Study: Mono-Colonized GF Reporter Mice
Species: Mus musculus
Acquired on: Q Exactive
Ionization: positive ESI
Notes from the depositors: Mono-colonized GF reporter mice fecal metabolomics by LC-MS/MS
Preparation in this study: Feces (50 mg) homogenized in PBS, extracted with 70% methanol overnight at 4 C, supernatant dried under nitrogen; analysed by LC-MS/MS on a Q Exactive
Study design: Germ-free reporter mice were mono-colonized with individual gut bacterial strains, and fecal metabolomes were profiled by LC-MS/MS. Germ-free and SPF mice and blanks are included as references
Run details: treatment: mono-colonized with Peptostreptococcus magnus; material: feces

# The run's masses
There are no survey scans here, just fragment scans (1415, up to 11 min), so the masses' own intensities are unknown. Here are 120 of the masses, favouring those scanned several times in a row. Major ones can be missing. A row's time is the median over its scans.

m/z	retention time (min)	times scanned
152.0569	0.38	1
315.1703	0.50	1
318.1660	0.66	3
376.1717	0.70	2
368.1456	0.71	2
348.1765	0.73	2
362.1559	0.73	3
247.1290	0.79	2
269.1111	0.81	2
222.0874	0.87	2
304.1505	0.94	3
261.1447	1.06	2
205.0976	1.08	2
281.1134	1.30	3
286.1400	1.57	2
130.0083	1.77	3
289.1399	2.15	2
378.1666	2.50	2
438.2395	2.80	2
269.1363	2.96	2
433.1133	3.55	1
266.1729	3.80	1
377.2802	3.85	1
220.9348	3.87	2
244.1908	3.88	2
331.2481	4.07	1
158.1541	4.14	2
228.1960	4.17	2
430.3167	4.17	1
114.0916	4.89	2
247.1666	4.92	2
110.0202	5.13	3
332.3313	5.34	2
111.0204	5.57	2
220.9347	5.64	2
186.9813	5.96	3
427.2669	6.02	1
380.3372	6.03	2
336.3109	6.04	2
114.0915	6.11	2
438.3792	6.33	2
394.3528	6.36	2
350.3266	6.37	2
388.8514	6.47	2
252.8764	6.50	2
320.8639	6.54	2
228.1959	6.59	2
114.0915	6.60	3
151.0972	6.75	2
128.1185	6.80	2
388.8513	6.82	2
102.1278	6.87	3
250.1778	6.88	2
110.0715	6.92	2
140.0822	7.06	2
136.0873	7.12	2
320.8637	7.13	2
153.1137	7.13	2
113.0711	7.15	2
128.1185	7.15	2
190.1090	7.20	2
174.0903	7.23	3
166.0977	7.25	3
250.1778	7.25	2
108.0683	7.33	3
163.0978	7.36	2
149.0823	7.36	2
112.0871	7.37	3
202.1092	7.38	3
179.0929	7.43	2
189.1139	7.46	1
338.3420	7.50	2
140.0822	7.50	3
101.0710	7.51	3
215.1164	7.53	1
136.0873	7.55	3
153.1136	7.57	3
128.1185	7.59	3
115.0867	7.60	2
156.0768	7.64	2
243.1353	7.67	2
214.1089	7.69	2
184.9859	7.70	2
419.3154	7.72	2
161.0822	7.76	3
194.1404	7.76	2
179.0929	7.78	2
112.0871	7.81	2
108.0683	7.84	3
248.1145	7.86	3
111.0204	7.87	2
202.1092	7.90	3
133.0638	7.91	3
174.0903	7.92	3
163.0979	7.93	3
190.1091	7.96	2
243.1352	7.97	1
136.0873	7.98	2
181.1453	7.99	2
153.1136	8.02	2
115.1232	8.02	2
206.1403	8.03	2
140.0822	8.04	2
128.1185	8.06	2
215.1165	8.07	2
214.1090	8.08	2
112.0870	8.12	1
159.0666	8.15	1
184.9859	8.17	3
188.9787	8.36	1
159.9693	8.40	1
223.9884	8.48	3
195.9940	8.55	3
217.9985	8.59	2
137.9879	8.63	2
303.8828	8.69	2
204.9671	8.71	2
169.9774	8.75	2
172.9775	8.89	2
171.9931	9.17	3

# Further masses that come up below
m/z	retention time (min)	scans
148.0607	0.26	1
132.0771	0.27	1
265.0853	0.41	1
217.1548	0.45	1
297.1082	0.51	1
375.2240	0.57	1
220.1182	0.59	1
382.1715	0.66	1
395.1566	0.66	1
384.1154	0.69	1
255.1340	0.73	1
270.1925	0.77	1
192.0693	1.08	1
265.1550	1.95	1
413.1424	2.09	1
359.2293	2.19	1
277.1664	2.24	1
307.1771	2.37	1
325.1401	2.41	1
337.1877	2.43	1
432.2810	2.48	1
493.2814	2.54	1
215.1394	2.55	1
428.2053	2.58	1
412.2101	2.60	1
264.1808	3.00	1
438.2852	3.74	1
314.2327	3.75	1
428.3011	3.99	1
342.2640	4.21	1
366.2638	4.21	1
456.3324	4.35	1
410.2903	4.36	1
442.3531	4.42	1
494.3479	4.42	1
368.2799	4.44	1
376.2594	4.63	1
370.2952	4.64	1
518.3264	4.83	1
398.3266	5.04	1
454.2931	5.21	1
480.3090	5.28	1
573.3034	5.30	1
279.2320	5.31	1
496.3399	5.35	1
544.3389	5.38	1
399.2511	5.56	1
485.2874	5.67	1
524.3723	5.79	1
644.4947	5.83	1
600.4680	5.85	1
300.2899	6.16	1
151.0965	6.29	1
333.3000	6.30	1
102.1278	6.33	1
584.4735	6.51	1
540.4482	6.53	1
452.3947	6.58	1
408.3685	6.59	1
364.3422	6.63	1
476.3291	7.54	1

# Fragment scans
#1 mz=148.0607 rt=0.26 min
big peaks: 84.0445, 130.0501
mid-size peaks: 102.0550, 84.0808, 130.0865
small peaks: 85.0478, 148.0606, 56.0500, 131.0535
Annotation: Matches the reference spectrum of glutamic acid. Formula C5H9NO4, ion [M+H]+, structure NC(CCC(=O)O)C(=O)O. Compound class: Carboxylic acids and derivatives.
Annotated peaks: m/z 148.0606 precursor | m/z 130.0501 C5H8NO3+ (loss of H2O) | m/z 102.0550 C4H8NO2+ (loss of CH2O2) | m/z 84.0445 C4H6NO+ (loss of CH2O2 + H2O) | m/z 56.0500 C3H6N+ (loss of C2H4O4)

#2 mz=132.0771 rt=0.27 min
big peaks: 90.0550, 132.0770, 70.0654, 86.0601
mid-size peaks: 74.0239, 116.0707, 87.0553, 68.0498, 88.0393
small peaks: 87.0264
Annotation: Likely Creatine, CN(CC(=O)O)C(=N)N (C4H9N3O2, [M+H]+). (p = 0.85). Likely class: Carboxylic acids and derivatives.
Annotated peaks: m/z 132.0770 precursor | m/z 90.0550 C3H8NO2+ (loss of CH2N2) | m/z 88.0393 C3H6NO2+ (loss of CH4N2) | m/z 87.0553 C3H7N2O+ (loss of CH3NO) | m/z 74.0239 C2H4NO2+ (loss of C2H6N2)
Structure candidates for C4H9N3O2 [M+H]+, most likely first: Creatine, CN(CC(=O)O)C(=N)N: 0.85 | none of these: 0.15

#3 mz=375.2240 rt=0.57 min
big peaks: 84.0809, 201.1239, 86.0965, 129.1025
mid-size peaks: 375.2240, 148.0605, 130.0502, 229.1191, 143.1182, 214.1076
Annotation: Tentatively Lys-Ile-Asp, CCC(C)C(NC(=O)C(N)CCCCN)C(=O)NC(CC(=O)O)C(=O)O or a related isomer (C16H30N4O6, [M+H]+). (p = 0.52).
Annotated peaks: m/z 375.2240 precursor | m/z 229.1191 C10H17N2O4+ (loss of C6H14N2O2) | m/z 214.1076 C10H16NO4+ (loss of C6H15N3O2) | m/z 201.1239 C9H17N2O3+ (loss of C7H14N2O3) | m/z 148.0605 C5H10NO4+ | m/z 143.1182 C7H15N2O+ | m/z 130.0502 C5H8NO3+ | m/z 129.1025 C6H13N2O+ | m/z 86.0965 C5H12N+ | m/z 84.0809 C5H10N+

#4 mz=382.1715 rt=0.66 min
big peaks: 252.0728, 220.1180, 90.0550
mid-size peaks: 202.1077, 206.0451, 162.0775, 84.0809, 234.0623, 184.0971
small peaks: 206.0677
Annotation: Tentatively CC(C)(COC1OC(CO)C(O)C(O)C1O)C(O)C(=O)NCCC(=O)O or a related isomer (C15H27NO10, [M+H]+). (p = 0.56). Likely class: Fatty Acyls.
Annotated peaks: m/z 252.0728 C8H14NO8+ (loss of C7H14O2) | m/z 220.1180 C9H18NO5+ (loss of C6H10O5) | m/z 206.0451 C10H8NO4+ | m/z 202.1077 C9H16NO4+ (loss of C6H12O6) | m/z 184.0971 C9H14NO3+ (loss of C6H14O7) | m/z 90.0550 C3H8NO2+ | m/z 84.0809 C5H10N+

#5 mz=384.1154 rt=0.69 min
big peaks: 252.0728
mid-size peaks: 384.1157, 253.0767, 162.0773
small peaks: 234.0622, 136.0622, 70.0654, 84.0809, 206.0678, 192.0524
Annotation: Neutral formula C14H17N5O8 ([M+H]+); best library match S-N6-succinyladenosine, SMILES O=C(O)CC(Nc1ncnc2c1ncn2C1OC(CO)C(O)C1O)C(=O)O. Class: Nucleosides, nucleotides, and analogues > Purine nucleosides.
Annotated peaks: m/z 384.1157 precursor | m/z 252.0728 C9H10N5O4+ (loss of C5H8O4) | m/z 206.0678 C8H8N5O2+ (loss of C6H10O6) | m/z 192.0524 C7H6N5O2+ (loss of C7H12O6) | m/z 136.0622 C5H6N5+ protonated adenine

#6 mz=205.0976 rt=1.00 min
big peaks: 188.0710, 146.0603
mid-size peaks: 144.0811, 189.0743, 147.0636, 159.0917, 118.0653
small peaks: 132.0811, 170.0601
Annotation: Neutral formula C11H12N2O2 ([M+H]+); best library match Tryptophan, SMILES NC(Cc1c[nH]c2ccccc12)C(=O)O. Could also be O=C(O)CNCc1c[nH]c2ccccc12. Class: Indoles and derivatives.
Annotated peaks: m/z 188.0710 C11H10NO2+ (loss of NH3) | m/z 170.0601 C11H8NO+ (loss of H2O + NH3) | m/z 159.0917 C10H11N2+ (loss of CH2O2) | m/z 146.0603 C9H8NO+ (loss of C2H5NO) | m/z 144.0811 C10H10N+ (loss of CH3NO2) | m/z 132.0811 C9H10N+ (loss of C2H3NO2) | m/z 118.0653 C8H8N+ (loss of C3H5NO2)

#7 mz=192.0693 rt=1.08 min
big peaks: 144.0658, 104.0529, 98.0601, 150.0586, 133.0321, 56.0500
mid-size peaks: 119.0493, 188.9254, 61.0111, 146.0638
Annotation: C7H13NO3S, seen as [M+H]+. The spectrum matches N-acetyl-dl-methionine, CSCCC(NC(C)=O)C(=O)O (MSI level 2). The spectrum does not separate it from CCCC(=O)NC(CS)C(=O)O. Compound class: Carboxylic acids and derivatives.
Annotated peaks: m/z 150.0586 C5H12NO2S+ (loss of C2H2O) | m/z 146.0638 C6H12NOS+ (loss of CH2O2) | m/z 144.0658 C6H10NO3+ (loss of CH4S) | m/z 133.0321 C5H9O2S+ (loss of C2H5NO) | m/z 104.0529 C4H10NS+ (loss of C3H4O3) | m/z 98.0601 C5H8NO+ (loss of C2H6O2S) | m/z 61.0111 C2H5S+ (loss of C5H9NO3) | m/z 56.0500 C3H6N+ (loss of C4H8O3S)

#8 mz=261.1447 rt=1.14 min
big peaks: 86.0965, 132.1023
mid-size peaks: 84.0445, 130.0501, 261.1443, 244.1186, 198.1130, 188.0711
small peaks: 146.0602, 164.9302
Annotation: [M+H]+, C11H20N2O5, CC(C)CC(N=C(O)CCC(N)C(=O)O)C(=O)O, gamma-Glutamylleucine [level 2] A positional isomer or stereoisomer could give the same spectrum. Compound class: Carboxylic acids and derivatives.
Annotated peaks: m/z 261.1443 precursor | m/z 244.1186 C11H18NO5+ (loss of NH3) | m/z 198.1130 C10H16NO3+ (loss of CH5NO2) | m/z 132.1023 C6H14NO2+ (loss of C5H7NO3) | m/z 130.0501 C5H8NO3+ (loss of C6H13NO2) | m/z 86.0965 C5H12N+ (loss of C6H9NO5) | m/z 84.0445 C4H6NO+ (loss of C7H15NO4)

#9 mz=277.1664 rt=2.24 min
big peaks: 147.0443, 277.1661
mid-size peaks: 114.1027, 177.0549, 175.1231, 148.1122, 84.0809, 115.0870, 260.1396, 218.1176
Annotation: Likely Coumaroyl agmatine, NC(N)=NCCCCNC(=O)C=Cc1ccc(O)cc1 or a close isomer (C14H20N4O2, [M+H]+). (p = 0.79). Likely class: Cinnamic acids and derivatives.
Annotated peaks: m/z 277.1661 precursor | m/z 260.1396 C14H18N3O2+ (loss of NH3) | m/z 218.1176 C13H16NO2+ (loss of CH5N3) | m/z 175.1231 C11H15N2+ (loss of C3H6N2O2) | m/z 148.1122 C10H14N+ (loss of C4H7N3O2) | m/z 147.0443 C9H7O2+ (loss of C5H14N4) | m/z 115.0870 C5H11N2O+ (loss of C9H10N2O) | m/z 114.1027 C5H12N3+ (loss of C9H9NO2) | m/z 84.0809 C5H10N+ (loss of C9H11N3O2)
Structure candidates for C14H20N4O2 [M+H]+, most likely first: Coumaroyl agmatine, NC(N)=NCCCCNC(=O)C=Cc1ccc(O)cc1: 0.47 | none of these: 0.53

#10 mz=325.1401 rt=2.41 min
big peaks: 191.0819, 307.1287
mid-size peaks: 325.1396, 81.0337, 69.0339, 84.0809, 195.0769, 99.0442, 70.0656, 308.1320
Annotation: Likely Quinoxalinedione + 2Methyl +, Cc1cc2[nH]c(=O)c(=O)n(CC(O)C(O)C(O)CO)c2cc1C (C15H20N2O6, [M+H]+). (p = 0.80). Likely class: Diazanaphthalenes.
Annotated peaks: m/z 325.1396 precursor | m/z 307.1287 C15H19N2O5+ (loss of H2O) | m/z 195.0769 C9H11N2O3+ (loss of C6H10O3) | m/z 191.0819 C10H11N2O2+ (loss of C5H10O4) | m/z 99.0442 C5H7O2+ | m/z 84.0809 C5H10N+ | m/z 81.0337 C5H5O+ | m/z 70.0656 C4H8N+ | m/z 69.0339 C4H5O+
Structure candidates for C15H20N2O6 [M+H]+, most likely first: Quinoxalinedione + 2Methyl +, Cc1cc2[nH]c(=O)c(=O)n(CC(O)C(O)C(O)CO)c2cc1C: 0.80 | none of these: 0.20

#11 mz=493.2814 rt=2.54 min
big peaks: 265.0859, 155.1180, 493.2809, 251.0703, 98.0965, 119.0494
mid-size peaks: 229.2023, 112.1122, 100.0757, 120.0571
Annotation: Tentatively O=C1C2c3cc(ccc3OC2c2ccc(O)cc2)C2CC(O)=NCCCN1CCCCNCCCN2 or a related isomer (C28H36N4O4, [M+H]+). (p = 0.52). Likely class: 2-arylbenzofuran flavonoids.
Annotated peaks: m/z 493.2809 precursor | m/z 265.0859 C17H13O3+ | m/z 251.0703 C16H11O3+ | m/z 229.2023 C11H25N4O+ | m/z 155.1180 C8H15N2O+ | m/z 120.0571 C8H8O+• | m/z 119.0494 C8H7O+ | m/z 112.1122 C7H14N+ | m/z 100.0757 C5H10NO+ | m/z 98.0965 C6H12N+
Structure candidates for C28H36N4O4 [M+H]+, most likely first: O=C1C2c3cc(ccc3OC2c2ccc(O)cc2)C2CC(O)=NCCCN1CCCCNCCCN2: 0.35 | O=C1CC2NCCCNCCCCN(CCCN1)C(=O)C=Cc1ccc(O)c(c1)Oc1ccc2cc1: 0.12 | O=C1CC2NCCCNCCCCN(CCCN1)C(=O)C1c3c(cccc32)OC1c1ccc(O)cc1: 0.11 | O=C1CC2NCCCCNCCCN(CCCN1)C(=O)C1c3cc2ccc3OC1c1ccc(O)cc1: 0.06 | none of these: 0.36

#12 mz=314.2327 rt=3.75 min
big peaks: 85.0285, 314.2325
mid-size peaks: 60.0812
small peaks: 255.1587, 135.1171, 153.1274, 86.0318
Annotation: Lipid: CAR 10:1 (C17H31NO4, [M+H]+).
Annotated peaks: m/z 314.2325 precursor | m/z 255.1587 C14H23O4+ (loss of C3H9N) | m/z 153.1274 C10H17O+ (loss of C7H15NO3) | m/z 135.1171 C10H15+ (loss of C7H17NO4) | m/z 85.0285 C4H5O2+ | m/z 60.0812 C3H10N+

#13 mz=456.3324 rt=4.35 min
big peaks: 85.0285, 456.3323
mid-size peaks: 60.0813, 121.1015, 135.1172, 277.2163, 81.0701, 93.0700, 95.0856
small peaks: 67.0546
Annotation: Fragments are those of a acylcarnitine. Mass fits CAR 18:2;O2, C25H45NO6, as [M+H]+.
Annotated peaks: m/z 456.3323 precursor | m/z 277.2163 C18H29O2+ (loss of C7H17NO4) | m/z 135.1172 C10H15+ | m/z 121.1015 C9H13+ | m/z 95.0856 C7H11+ | m/z 93.0700 C7H9+ | m/z 85.0285 C4H5O2+ | m/z 81.0701 C6H9+ | m/z 67.0546 C5H7+ | m/z 60.0813 C3H10N+

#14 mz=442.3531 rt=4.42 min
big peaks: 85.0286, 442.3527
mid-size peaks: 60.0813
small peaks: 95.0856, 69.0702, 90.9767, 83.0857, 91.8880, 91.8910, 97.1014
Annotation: CAR 18:1;O, C25H47NO5, [M+H]+; acylcarnitine by its class-specific fragments.
Annotated peaks: m/z 442.3527 precursor | m/z 97.1014 C7H13+ | m/z 95.0856 C7H11+ | m/z 85.0286 C4H5O2+ | m/z 83.0857 C6H11+ | m/z 69.0702 C5H9+ | m/z 60.0813 C3H10N+

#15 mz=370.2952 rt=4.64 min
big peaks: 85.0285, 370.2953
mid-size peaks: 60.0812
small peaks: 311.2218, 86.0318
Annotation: acylcarnitine; CAR 14:1; C21H39NO4; [M+H]+. Double-bond position and branching are not determined.
Annotated peaks: m/z 370.2953 precursor | m/z 311.2218 C18H31O4+ (loss of C3H9N) | m/z 85.0285 C4H5O2+ | m/z 60.0812 C3H10N+

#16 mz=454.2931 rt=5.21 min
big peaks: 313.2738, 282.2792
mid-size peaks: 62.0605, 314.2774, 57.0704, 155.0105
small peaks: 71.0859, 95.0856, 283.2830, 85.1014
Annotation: Fragments are those of a lysophosphatidylethanolamine. Mass fits LPE 16:0, C21H44NO7P, as [M+H]+.
Annotated peaks: m/z 313.2738 C19H37O3+ (loss of C2H8NO4P) | m/z 282.2792 C18H36NO+ (loss of C3H9O6P) | m/z 155.0105 C3H8O5P+ | m/z 95.0856 C7H11+ | m/z 85.1014 C6H13+ | m/z 71.0859 C5H11+ | m/z 62.0605 C2H8NO+ | m/z 57.0704 C4H9+

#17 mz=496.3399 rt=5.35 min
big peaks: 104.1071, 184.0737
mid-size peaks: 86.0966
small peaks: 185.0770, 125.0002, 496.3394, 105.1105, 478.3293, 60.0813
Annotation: Level 3: LPC 16:0 | C24H50NO7P | [M+H]+.
Annotated peaks: m/z 496.3394 precursor | m/z 184.0737 C5H15NO4P+ | m/z 125.0002 C2H6O4P+ | m/z 104.1071 C5H14NO+ | m/z 86.0966 C5H12N+

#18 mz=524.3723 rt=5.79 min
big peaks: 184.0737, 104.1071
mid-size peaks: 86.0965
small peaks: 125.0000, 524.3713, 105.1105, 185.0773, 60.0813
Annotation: lysophosphatidylcholine; LPC 18:0; C26H54NO7P; [M+H]+. The spectrum gives chain length, not branching or attachment site.
Annotated peaks: m/z 524.3713 precursor | m/z 184.0737 C5H15NO4P+ | m/z 125.0000 C2H6O4P+ | m/z 104.1071 C5H14NO+ | m/z 86.0965 C5H12N+ | m/z 60.0813 C3H10N+

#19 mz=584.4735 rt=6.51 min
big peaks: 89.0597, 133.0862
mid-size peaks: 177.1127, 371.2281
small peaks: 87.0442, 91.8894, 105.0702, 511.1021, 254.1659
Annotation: Tentatively CCCCCCCCCCCCCCOCCOCCOCCOCCOCCOCCOCCOCCO or a related isomer (C30H62O9, [M+NH4]+). (p = 0.60). Likely class: Organooxygen compounds.
Annotated peaks: m/z 371.2281 C16H35O9+ | m/z 177.1127 C8H17O4+ | m/z 133.0862 C6H13O3+ | m/z 105.0702 C8H9+ | m/z 89.0597 C4H9O2+ | m/z 87.0442 C4H7O2+

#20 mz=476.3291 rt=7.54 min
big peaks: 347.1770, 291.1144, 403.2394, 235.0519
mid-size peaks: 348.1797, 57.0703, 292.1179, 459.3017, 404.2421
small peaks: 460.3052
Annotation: Tentatively bis(2,4-ditert-butylphenyl) hydrogen phosphite, CC(C)(C)c1ccc(OP(O)Oc2ccc(C(C)(C)C)cc2C(C)(C)C)c(C(C)(C)C)c1 (C28H43O3P, [M+NH4]+). (p = 0.59). Likely class: Benzene and substituted derivatives.
Annotated peaks: m/z 459.3017 C28H44O3P+ (loss of NH3) | m/z 403.2394 C24H36O3P+ (loss of C4H11N) | m/z 347.1770 C20H28O3P+ (loss of C8H19N) | m/z 291.1144 C16H20O3P+ (loss of C12H27N) | m/z 235.0519 C12H12O3P+ | m/z 57.0703 C4H9+
Structure candidates for C28H43O3P [M+NH4]+, most likely first: bis(2,4-ditert-butylphenyl) hydrogen phosphite, CC(C)(C)c1ccc(OP(O)Oc2ccc(C(C)(C)C)cc2C(C)(C)C)c(C(C)(C)C)c1: 0.59 | none of these: 0.41

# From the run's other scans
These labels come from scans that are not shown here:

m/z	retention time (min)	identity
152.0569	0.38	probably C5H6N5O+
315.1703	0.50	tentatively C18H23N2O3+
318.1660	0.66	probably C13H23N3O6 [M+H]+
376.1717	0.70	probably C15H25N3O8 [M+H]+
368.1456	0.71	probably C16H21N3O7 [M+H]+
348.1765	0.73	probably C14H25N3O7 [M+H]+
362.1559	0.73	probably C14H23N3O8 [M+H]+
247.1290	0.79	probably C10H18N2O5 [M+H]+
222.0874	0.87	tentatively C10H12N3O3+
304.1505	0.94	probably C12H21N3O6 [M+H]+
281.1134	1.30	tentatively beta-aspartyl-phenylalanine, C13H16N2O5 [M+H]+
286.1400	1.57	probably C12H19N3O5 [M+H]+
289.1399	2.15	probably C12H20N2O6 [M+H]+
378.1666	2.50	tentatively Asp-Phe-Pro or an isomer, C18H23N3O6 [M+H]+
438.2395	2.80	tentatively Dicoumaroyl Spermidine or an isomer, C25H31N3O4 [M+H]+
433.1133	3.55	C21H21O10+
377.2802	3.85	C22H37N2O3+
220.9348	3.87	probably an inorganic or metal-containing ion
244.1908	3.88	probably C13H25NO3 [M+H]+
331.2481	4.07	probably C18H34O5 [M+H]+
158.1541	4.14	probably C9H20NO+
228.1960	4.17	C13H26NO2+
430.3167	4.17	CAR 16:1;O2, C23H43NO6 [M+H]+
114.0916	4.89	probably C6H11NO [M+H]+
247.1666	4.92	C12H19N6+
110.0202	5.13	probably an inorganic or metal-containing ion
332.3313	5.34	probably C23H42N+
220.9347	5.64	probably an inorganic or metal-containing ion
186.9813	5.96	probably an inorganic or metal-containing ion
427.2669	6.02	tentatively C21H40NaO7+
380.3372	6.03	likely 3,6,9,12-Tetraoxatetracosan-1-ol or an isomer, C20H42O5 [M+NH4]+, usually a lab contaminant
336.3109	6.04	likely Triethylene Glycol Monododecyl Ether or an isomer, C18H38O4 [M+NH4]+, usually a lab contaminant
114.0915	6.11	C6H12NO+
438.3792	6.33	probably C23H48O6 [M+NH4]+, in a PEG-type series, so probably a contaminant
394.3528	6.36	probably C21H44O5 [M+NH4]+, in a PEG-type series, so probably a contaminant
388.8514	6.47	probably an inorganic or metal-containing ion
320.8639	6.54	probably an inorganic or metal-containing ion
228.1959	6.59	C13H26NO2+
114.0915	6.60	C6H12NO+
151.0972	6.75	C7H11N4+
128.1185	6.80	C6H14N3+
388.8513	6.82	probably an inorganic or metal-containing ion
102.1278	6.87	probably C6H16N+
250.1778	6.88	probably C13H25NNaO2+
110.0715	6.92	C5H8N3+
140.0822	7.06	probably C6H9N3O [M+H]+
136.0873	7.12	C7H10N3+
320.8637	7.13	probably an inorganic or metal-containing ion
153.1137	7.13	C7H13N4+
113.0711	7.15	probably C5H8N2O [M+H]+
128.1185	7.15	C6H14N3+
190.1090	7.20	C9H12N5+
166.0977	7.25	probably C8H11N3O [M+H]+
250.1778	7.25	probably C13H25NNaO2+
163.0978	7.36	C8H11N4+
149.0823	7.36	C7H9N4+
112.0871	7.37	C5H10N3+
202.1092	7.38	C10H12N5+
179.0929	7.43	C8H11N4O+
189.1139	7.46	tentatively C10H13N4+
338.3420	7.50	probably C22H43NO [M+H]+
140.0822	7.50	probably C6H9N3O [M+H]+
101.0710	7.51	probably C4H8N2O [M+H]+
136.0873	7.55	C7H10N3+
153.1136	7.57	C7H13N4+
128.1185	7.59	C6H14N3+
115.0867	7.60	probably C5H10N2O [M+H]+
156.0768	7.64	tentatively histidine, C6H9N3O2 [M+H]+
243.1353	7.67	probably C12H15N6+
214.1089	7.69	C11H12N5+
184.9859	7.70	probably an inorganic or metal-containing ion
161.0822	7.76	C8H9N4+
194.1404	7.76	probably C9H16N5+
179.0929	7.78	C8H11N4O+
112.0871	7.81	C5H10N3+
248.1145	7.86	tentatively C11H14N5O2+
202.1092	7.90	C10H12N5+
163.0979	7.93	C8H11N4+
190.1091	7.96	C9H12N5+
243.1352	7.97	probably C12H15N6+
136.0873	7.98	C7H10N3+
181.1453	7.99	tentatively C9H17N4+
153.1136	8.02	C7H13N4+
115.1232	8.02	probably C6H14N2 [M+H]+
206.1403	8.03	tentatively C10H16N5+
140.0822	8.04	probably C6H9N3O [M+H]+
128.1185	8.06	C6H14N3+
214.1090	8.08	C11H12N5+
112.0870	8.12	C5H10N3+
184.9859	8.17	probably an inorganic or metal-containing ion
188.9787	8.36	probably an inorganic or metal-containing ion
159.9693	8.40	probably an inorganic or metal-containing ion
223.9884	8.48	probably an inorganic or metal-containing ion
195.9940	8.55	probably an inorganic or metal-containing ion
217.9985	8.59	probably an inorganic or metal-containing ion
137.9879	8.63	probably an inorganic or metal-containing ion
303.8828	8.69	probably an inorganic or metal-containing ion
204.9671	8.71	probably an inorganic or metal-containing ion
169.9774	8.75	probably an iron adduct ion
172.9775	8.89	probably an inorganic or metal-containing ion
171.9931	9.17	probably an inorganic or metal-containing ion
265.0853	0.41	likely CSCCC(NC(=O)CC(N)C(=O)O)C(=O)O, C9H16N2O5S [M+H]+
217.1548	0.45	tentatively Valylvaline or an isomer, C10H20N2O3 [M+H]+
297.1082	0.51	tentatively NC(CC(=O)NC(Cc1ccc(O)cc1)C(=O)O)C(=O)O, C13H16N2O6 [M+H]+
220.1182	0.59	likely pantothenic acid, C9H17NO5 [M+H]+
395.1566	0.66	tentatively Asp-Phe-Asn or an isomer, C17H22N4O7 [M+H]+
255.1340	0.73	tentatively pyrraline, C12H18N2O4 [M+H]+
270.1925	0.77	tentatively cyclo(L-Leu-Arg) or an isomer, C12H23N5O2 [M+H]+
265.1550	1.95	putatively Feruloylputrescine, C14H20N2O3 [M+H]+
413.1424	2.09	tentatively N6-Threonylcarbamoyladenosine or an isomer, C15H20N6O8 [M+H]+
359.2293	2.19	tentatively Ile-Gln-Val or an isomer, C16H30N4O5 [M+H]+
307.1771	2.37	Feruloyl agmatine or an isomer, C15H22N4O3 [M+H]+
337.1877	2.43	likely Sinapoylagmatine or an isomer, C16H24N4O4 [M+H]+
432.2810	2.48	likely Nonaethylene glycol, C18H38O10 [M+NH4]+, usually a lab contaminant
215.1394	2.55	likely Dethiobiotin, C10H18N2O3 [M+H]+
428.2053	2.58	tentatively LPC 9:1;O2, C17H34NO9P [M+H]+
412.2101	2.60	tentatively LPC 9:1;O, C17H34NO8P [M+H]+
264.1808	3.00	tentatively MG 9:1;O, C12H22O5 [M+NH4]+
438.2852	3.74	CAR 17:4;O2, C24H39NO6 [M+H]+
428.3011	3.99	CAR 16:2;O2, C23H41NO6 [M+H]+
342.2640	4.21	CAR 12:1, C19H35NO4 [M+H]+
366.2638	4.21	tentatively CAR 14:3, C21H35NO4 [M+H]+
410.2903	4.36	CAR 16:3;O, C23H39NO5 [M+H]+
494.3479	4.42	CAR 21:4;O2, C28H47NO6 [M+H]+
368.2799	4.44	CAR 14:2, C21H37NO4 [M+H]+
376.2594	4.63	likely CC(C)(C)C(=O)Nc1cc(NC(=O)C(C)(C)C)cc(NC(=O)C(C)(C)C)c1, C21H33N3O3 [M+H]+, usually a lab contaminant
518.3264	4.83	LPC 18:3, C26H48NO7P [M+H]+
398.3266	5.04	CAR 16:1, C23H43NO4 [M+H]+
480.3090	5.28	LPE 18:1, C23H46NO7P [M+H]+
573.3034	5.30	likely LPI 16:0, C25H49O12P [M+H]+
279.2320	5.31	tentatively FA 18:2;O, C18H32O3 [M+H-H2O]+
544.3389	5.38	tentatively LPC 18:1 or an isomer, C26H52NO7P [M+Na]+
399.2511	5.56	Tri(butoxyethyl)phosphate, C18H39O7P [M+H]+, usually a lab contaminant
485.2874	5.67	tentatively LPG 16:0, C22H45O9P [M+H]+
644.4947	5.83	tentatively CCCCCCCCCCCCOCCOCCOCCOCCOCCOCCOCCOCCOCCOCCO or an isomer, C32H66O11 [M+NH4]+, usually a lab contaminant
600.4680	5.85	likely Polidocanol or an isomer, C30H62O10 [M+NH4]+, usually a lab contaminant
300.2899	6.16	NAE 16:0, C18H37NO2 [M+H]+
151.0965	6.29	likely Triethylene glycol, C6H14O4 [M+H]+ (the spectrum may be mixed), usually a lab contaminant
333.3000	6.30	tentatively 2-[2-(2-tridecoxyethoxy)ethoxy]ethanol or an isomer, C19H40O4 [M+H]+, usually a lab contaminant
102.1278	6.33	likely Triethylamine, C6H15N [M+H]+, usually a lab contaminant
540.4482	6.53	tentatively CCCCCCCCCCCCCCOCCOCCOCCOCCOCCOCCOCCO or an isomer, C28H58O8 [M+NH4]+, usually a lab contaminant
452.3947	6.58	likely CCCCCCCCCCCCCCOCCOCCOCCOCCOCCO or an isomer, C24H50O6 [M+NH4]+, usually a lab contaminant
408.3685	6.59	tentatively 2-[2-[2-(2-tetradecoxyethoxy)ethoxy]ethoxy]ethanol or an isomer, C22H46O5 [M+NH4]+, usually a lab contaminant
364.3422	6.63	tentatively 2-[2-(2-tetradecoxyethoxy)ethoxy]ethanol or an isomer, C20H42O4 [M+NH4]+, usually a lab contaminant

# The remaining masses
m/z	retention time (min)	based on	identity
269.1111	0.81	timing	probably [M+Na]+ of the molecule that gives 247.1290 (C10H18N2O5)
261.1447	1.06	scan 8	putatively gamma-Glutamylleucine or an isomer, C11H20N2O5 [M+H]+
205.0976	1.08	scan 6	putatively Tryptophan or an isomer, C11H12N2O2 [M+H]+
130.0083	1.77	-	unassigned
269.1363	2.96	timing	probably [M+Na]+ of the molecule that gives 264.1808 (tentatively MG 9:1;O)
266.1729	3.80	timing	probably [M+Na]+ of the molecule that gives 244.1908 (C13H25NO3)
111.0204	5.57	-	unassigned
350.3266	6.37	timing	probably [M+NH4]+ of the molecule that gives 333.3000 (tentatively 2-[2-(2-tridecoxyethoxy)ethoxy]ethanol or an isomer), usually a lab contaminant
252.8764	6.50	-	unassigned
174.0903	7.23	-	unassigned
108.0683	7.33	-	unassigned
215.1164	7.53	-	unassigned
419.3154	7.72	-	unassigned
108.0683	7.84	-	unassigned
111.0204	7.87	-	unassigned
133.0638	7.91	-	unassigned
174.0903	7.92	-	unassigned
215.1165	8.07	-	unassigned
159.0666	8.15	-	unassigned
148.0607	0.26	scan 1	putatively glutamic acid, C5H9NO4 [M+H]+
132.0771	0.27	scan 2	likely Creatine, C4H9N3O2 [M+H]+
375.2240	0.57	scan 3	tentatively Lys-Ile-Asp or an isomer, C16H30N4O6 [M+H]+
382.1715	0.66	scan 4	tentatively CC(C)(COC1OC(CO)C(O)C(O)C1O)C(O)C(=O)NCCC(=O)O or an isomer, C15H27NO10 [M+H]+
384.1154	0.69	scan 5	putatively S-N6-succinyladenosine, C14H17N5O8 [M+H]+
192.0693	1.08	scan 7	putatively N-acetyl-dl-methionine or an isomer, C7H13NO3S [M+H]+
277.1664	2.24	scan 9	likely Coumaroyl agmatine or an isomer, C14H20N4O2 [M+H]+
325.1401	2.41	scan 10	likely Quinoxalinedione + 2Methyl +, C15H20N2O6 [M+H]+
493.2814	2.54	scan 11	tentatively O=C1C2c3cc(ccc3OC2c2ccc(O)cc2)C2CC(O)=NCCCN1CCCCNCCCN2 or an isomer, C28H36N4O4 [M+H]+
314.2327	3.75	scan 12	CAR 10:1, C17H31NO4 [M+H]+
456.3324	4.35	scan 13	CAR 18:2;O2, C25H45NO6 [M+H]+
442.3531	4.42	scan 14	CAR 18:1;O, C25H47NO5 [M+H]+
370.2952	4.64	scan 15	CAR 14:1, C21H39NO4 [M+H]+
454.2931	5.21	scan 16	LPE 16:0, C21H44NO7P [M+H]+
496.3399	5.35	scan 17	LPC 16:0, C24H50NO7P [M+H]+
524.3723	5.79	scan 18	LPC 18:0, C26H54NO7P [M+H]+
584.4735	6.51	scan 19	tentatively CCCCCCCCCCCCCCOCCOCCOCCOCCOCCOCCOCCOCCO or an isomer, C30H62O9 [M+NH4]+, usually a lab contaminant
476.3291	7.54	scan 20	tentatively bis(2,4-ditert-butylphenyl) hydrogen phosphite, C28H43O3P [M+NH4]+, usually a lab contaminant

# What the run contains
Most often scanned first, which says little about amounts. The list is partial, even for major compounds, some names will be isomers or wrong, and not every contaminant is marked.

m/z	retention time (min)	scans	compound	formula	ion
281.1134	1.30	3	tentatively beta-aspartyl-phenylalanine	C13H16N2O5	[M+H]+
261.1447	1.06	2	putatively gamma-Glutamylleucine or an isomer	C11H20N2O5	[M+H]+
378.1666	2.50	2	tentatively Asp-Phe-Pro or an isomer	C18H23N3O6	[M+H]+
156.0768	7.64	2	tentatively histidine	C6H9N3O2	[M+H]+
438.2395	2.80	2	tentatively Dicoumaroyl Spermidine or an isomer	C25H31N3O4	[M+H]+
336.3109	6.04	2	likely Triethylene Glycol Monododecyl Ether or an isomer, usually a lab contaminant	C18H38O4	[M+NH4]+
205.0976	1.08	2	putatively Tryptophan or an isomer	C11H12N2O2	[M+H]+
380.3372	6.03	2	likely 3,6,9,12-Tetraoxatetracosan-1-ol or an isomer, usually a lab contaminant	C20H42O5	[M+NH4]+
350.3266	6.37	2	tentatively 2-[2-(2-tridecoxyethoxy)ethoxy]ethanol or an isomer, usually a lab contaminant	C19H40O4	probably [M+NH4]+
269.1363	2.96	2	tentatively MG 9:1;O	C12H22O5	probably [M+Na]+
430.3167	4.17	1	CAR 16:1;O2	C23H43NO6	[M+H]+
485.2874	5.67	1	tentatively LPG 16:0	C22H45O9P	[M+H]+
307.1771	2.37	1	Feruloyl agmatine or an isomer	C15H22N4O3	[M+H]+
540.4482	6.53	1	tentatively CCCCCCCCCCCCCCOCCOCCOCCOCCOCCOCCOCCO or an isomer, usually a lab contaminant	C28H58O8	[M+NH4]+
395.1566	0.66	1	tentatively Asp-Phe-Asn or an isomer	C17H22N4O7	[M+H]+
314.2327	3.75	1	CAR 10:1	C17H31NO4	[M+H]+
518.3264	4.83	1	LPC 18:3	C26H48NO7P	[M+H]+
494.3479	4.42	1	CAR 21:4;O2	C28H47NO6	[M+H]+
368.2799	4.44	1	CAR 14:2	C21H37NO4	[M+H]+
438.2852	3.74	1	CAR 17:4;O2	C24H39NO6	[M+H]+
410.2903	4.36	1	CAR 16:3;O	C23H39NO5	[M+H]+
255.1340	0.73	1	tentatively pyrraline	C12H18N2O4	[M+H]+
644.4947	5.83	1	tentatively CCCCCCCCCCCCOCCOCCOCCOCCOCCOCCOCCOCCOCCOCCO or an isomer, usually a lab contaminant	C32H66O11	[M+NH4]+
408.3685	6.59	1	tentatively 2-[2-[2-(2-tetradecoxyethoxy)ethoxy]ethoxy]ethanol or an isomer, usually a lab contaminant	C22H46O5	[M+NH4]+
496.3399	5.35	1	LPC 16:0	C24H50NO7P	[M+H]+
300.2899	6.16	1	NAE 16:0	C18H37NO2	[M+H]+
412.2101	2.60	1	tentatively LPC 9:1;O	C17H34NO8P	[M+H]+
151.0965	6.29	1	likely Triethylene glycol (the spectrum may be mixed), usually a lab contaminant	C6H14O4	[M+H]+
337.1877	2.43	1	likely Sinapoylagmatine or an isomer	C16H24N4O4	[M+H]+
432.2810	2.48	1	likely Nonaethylene glycol, usually a lab contaminant	C18H38O10	[M+NH4]+
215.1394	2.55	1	likely Dethiobiotin	C10H18N2O3	[M+H]+
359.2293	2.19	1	tentatively Ile-Gln-Val or an isomer	C16H30N4O5	[M+H]+
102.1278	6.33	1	likely Triethylamine, usually a lab contaminant	C6H15N	[M+H]+
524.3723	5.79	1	LPC 18:0	C26H54NO7P	[M+H]+
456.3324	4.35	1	CAR 18:2;O2	C25H45NO6	[M+H]+
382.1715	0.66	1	tentatively CC(C)(COC1OC(CO)C(O)C(O)C1O)C(O)C(=O)NCCC(=O)O or an isomer	C15H27NO10	[M+H]+
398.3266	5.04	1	CAR 16:1	C23H43NO4	[M+H]+
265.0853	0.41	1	likely CSCCC(NC(=O)CC(N)C(=O)O)C(=O)O	C9H16N2O5S	[M+H]+
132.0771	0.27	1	likely Creatine	C4H9N3O2	[M+H]+
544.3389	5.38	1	tentatively LPC 18:1 or an isomer	C26H52NO7P	[M+Na]+
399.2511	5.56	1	Tri(butoxyethyl)phosphate, usually a lab contaminant	C18H39O7P	[M+H]+
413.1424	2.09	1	tentatively N6-Threonylcarbamoyladenosine or an isomer	C15H20N6O8	[M+H]+
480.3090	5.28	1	LPE 18:1	C23H46NO7P	[M+H]+
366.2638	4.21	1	tentatively CAR 14:3	C21H35NO4	[M+H]+
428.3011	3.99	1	CAR 16:2;O2	C23H41NO6	[M+H]+
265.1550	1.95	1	putatively Feruloylputrescine	C14H20N2O3	[M+H]+
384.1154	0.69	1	putatively S-N6-succinyladenosine	C14H17N5O8	[M+H]+
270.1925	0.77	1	tentatively cyclo(L-Leu-Arg) or an isomer	C12H23N5O2	[M+H]+
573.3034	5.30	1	likely LPI 16:0	C25H49O12P	[M+H]+
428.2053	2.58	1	tentatively LPC 9:1;O2	C17H34NO9P	[M+H]+
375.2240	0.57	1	tentatively Lys-Ile-Asp or an isomer	C16H30N4O6	[M+H]+
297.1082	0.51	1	tentatively NC(CC(=O)NC(Cc1ccc(O)cc1)C(=O)O)C(=O)O	C13H16N2O6	[M+H]+
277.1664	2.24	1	likely Coumaroyl agmatine or an isomer	C14H20N4O2	[M+H]+
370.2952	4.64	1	CAR 14:1	C21H39NO4	[M+H]+
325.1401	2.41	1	likely Quinoxalinedione + 2Methyl +	C15H20N2O6	[M+H]+
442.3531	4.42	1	CAR 18:1;O	C25H47NO5	[M+H]+
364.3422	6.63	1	tentatively 2-[2-(2-tetradecoxyethoxy)ethoxy]ethanol or an isomer, usually a lab contaminant	C20H42O4	[M+NH4]+
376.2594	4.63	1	likely CC(C)(C)C(=O)Nc1cc(NC(=O)C(C)(C)C)cc(NC(=O)C(C)(C)C)c1, usually a lab contaminant	C21H33N3O3	[M+H]+
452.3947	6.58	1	likely CCCCCCCCCCCCCCOCCOCCOCCOCCOCCO or an isomer, usually a lab contaminant	C24H50O6	[M+NH4]+
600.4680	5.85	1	likely Polidocanol or an isomer, usually a lab contaminant	C30H62O10	[M+NH4]+
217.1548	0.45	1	tentatively Valylvaline or an isomer	C10H20N2O3	[M+H]+
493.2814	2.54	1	tentatively O=C1C2c3cc(ccc3OC2c2ccc(O)cc2)C2CC(O)=NCCCN1CCCCNCCCN2 or an isomer	C28H36N4O4	[M+H]+
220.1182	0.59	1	likely pantothenic acid	C9H17NO5	[M+H]+
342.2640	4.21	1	CAR 12:1	C19H35NO4	[M+H]+
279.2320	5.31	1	tentatively FA 18:2;O	C18H32O3	[M+H-H2O]+
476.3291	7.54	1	tentatively bis(2,4-ditert-butylphenyl) hydrogen phosphite, usually a lab contaminant	C28H43O3P	[M+NH4]+
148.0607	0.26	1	putatively glutamic acid	C5H9NO4	[M+H]+
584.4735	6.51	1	tentatively CCCCCCCCCCCCCCOCCOCCOCCOCCOCCOCCOCCOCCO or an isomer, usually a lab contaminant	C30H62O9	[M+NH4]+
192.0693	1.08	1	putatively N-acetyl-dl-methionine or an isomer	C7H13NO3S	[M+H]+
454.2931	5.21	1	LPE 16:0	C21H44NO7P	[M+H]+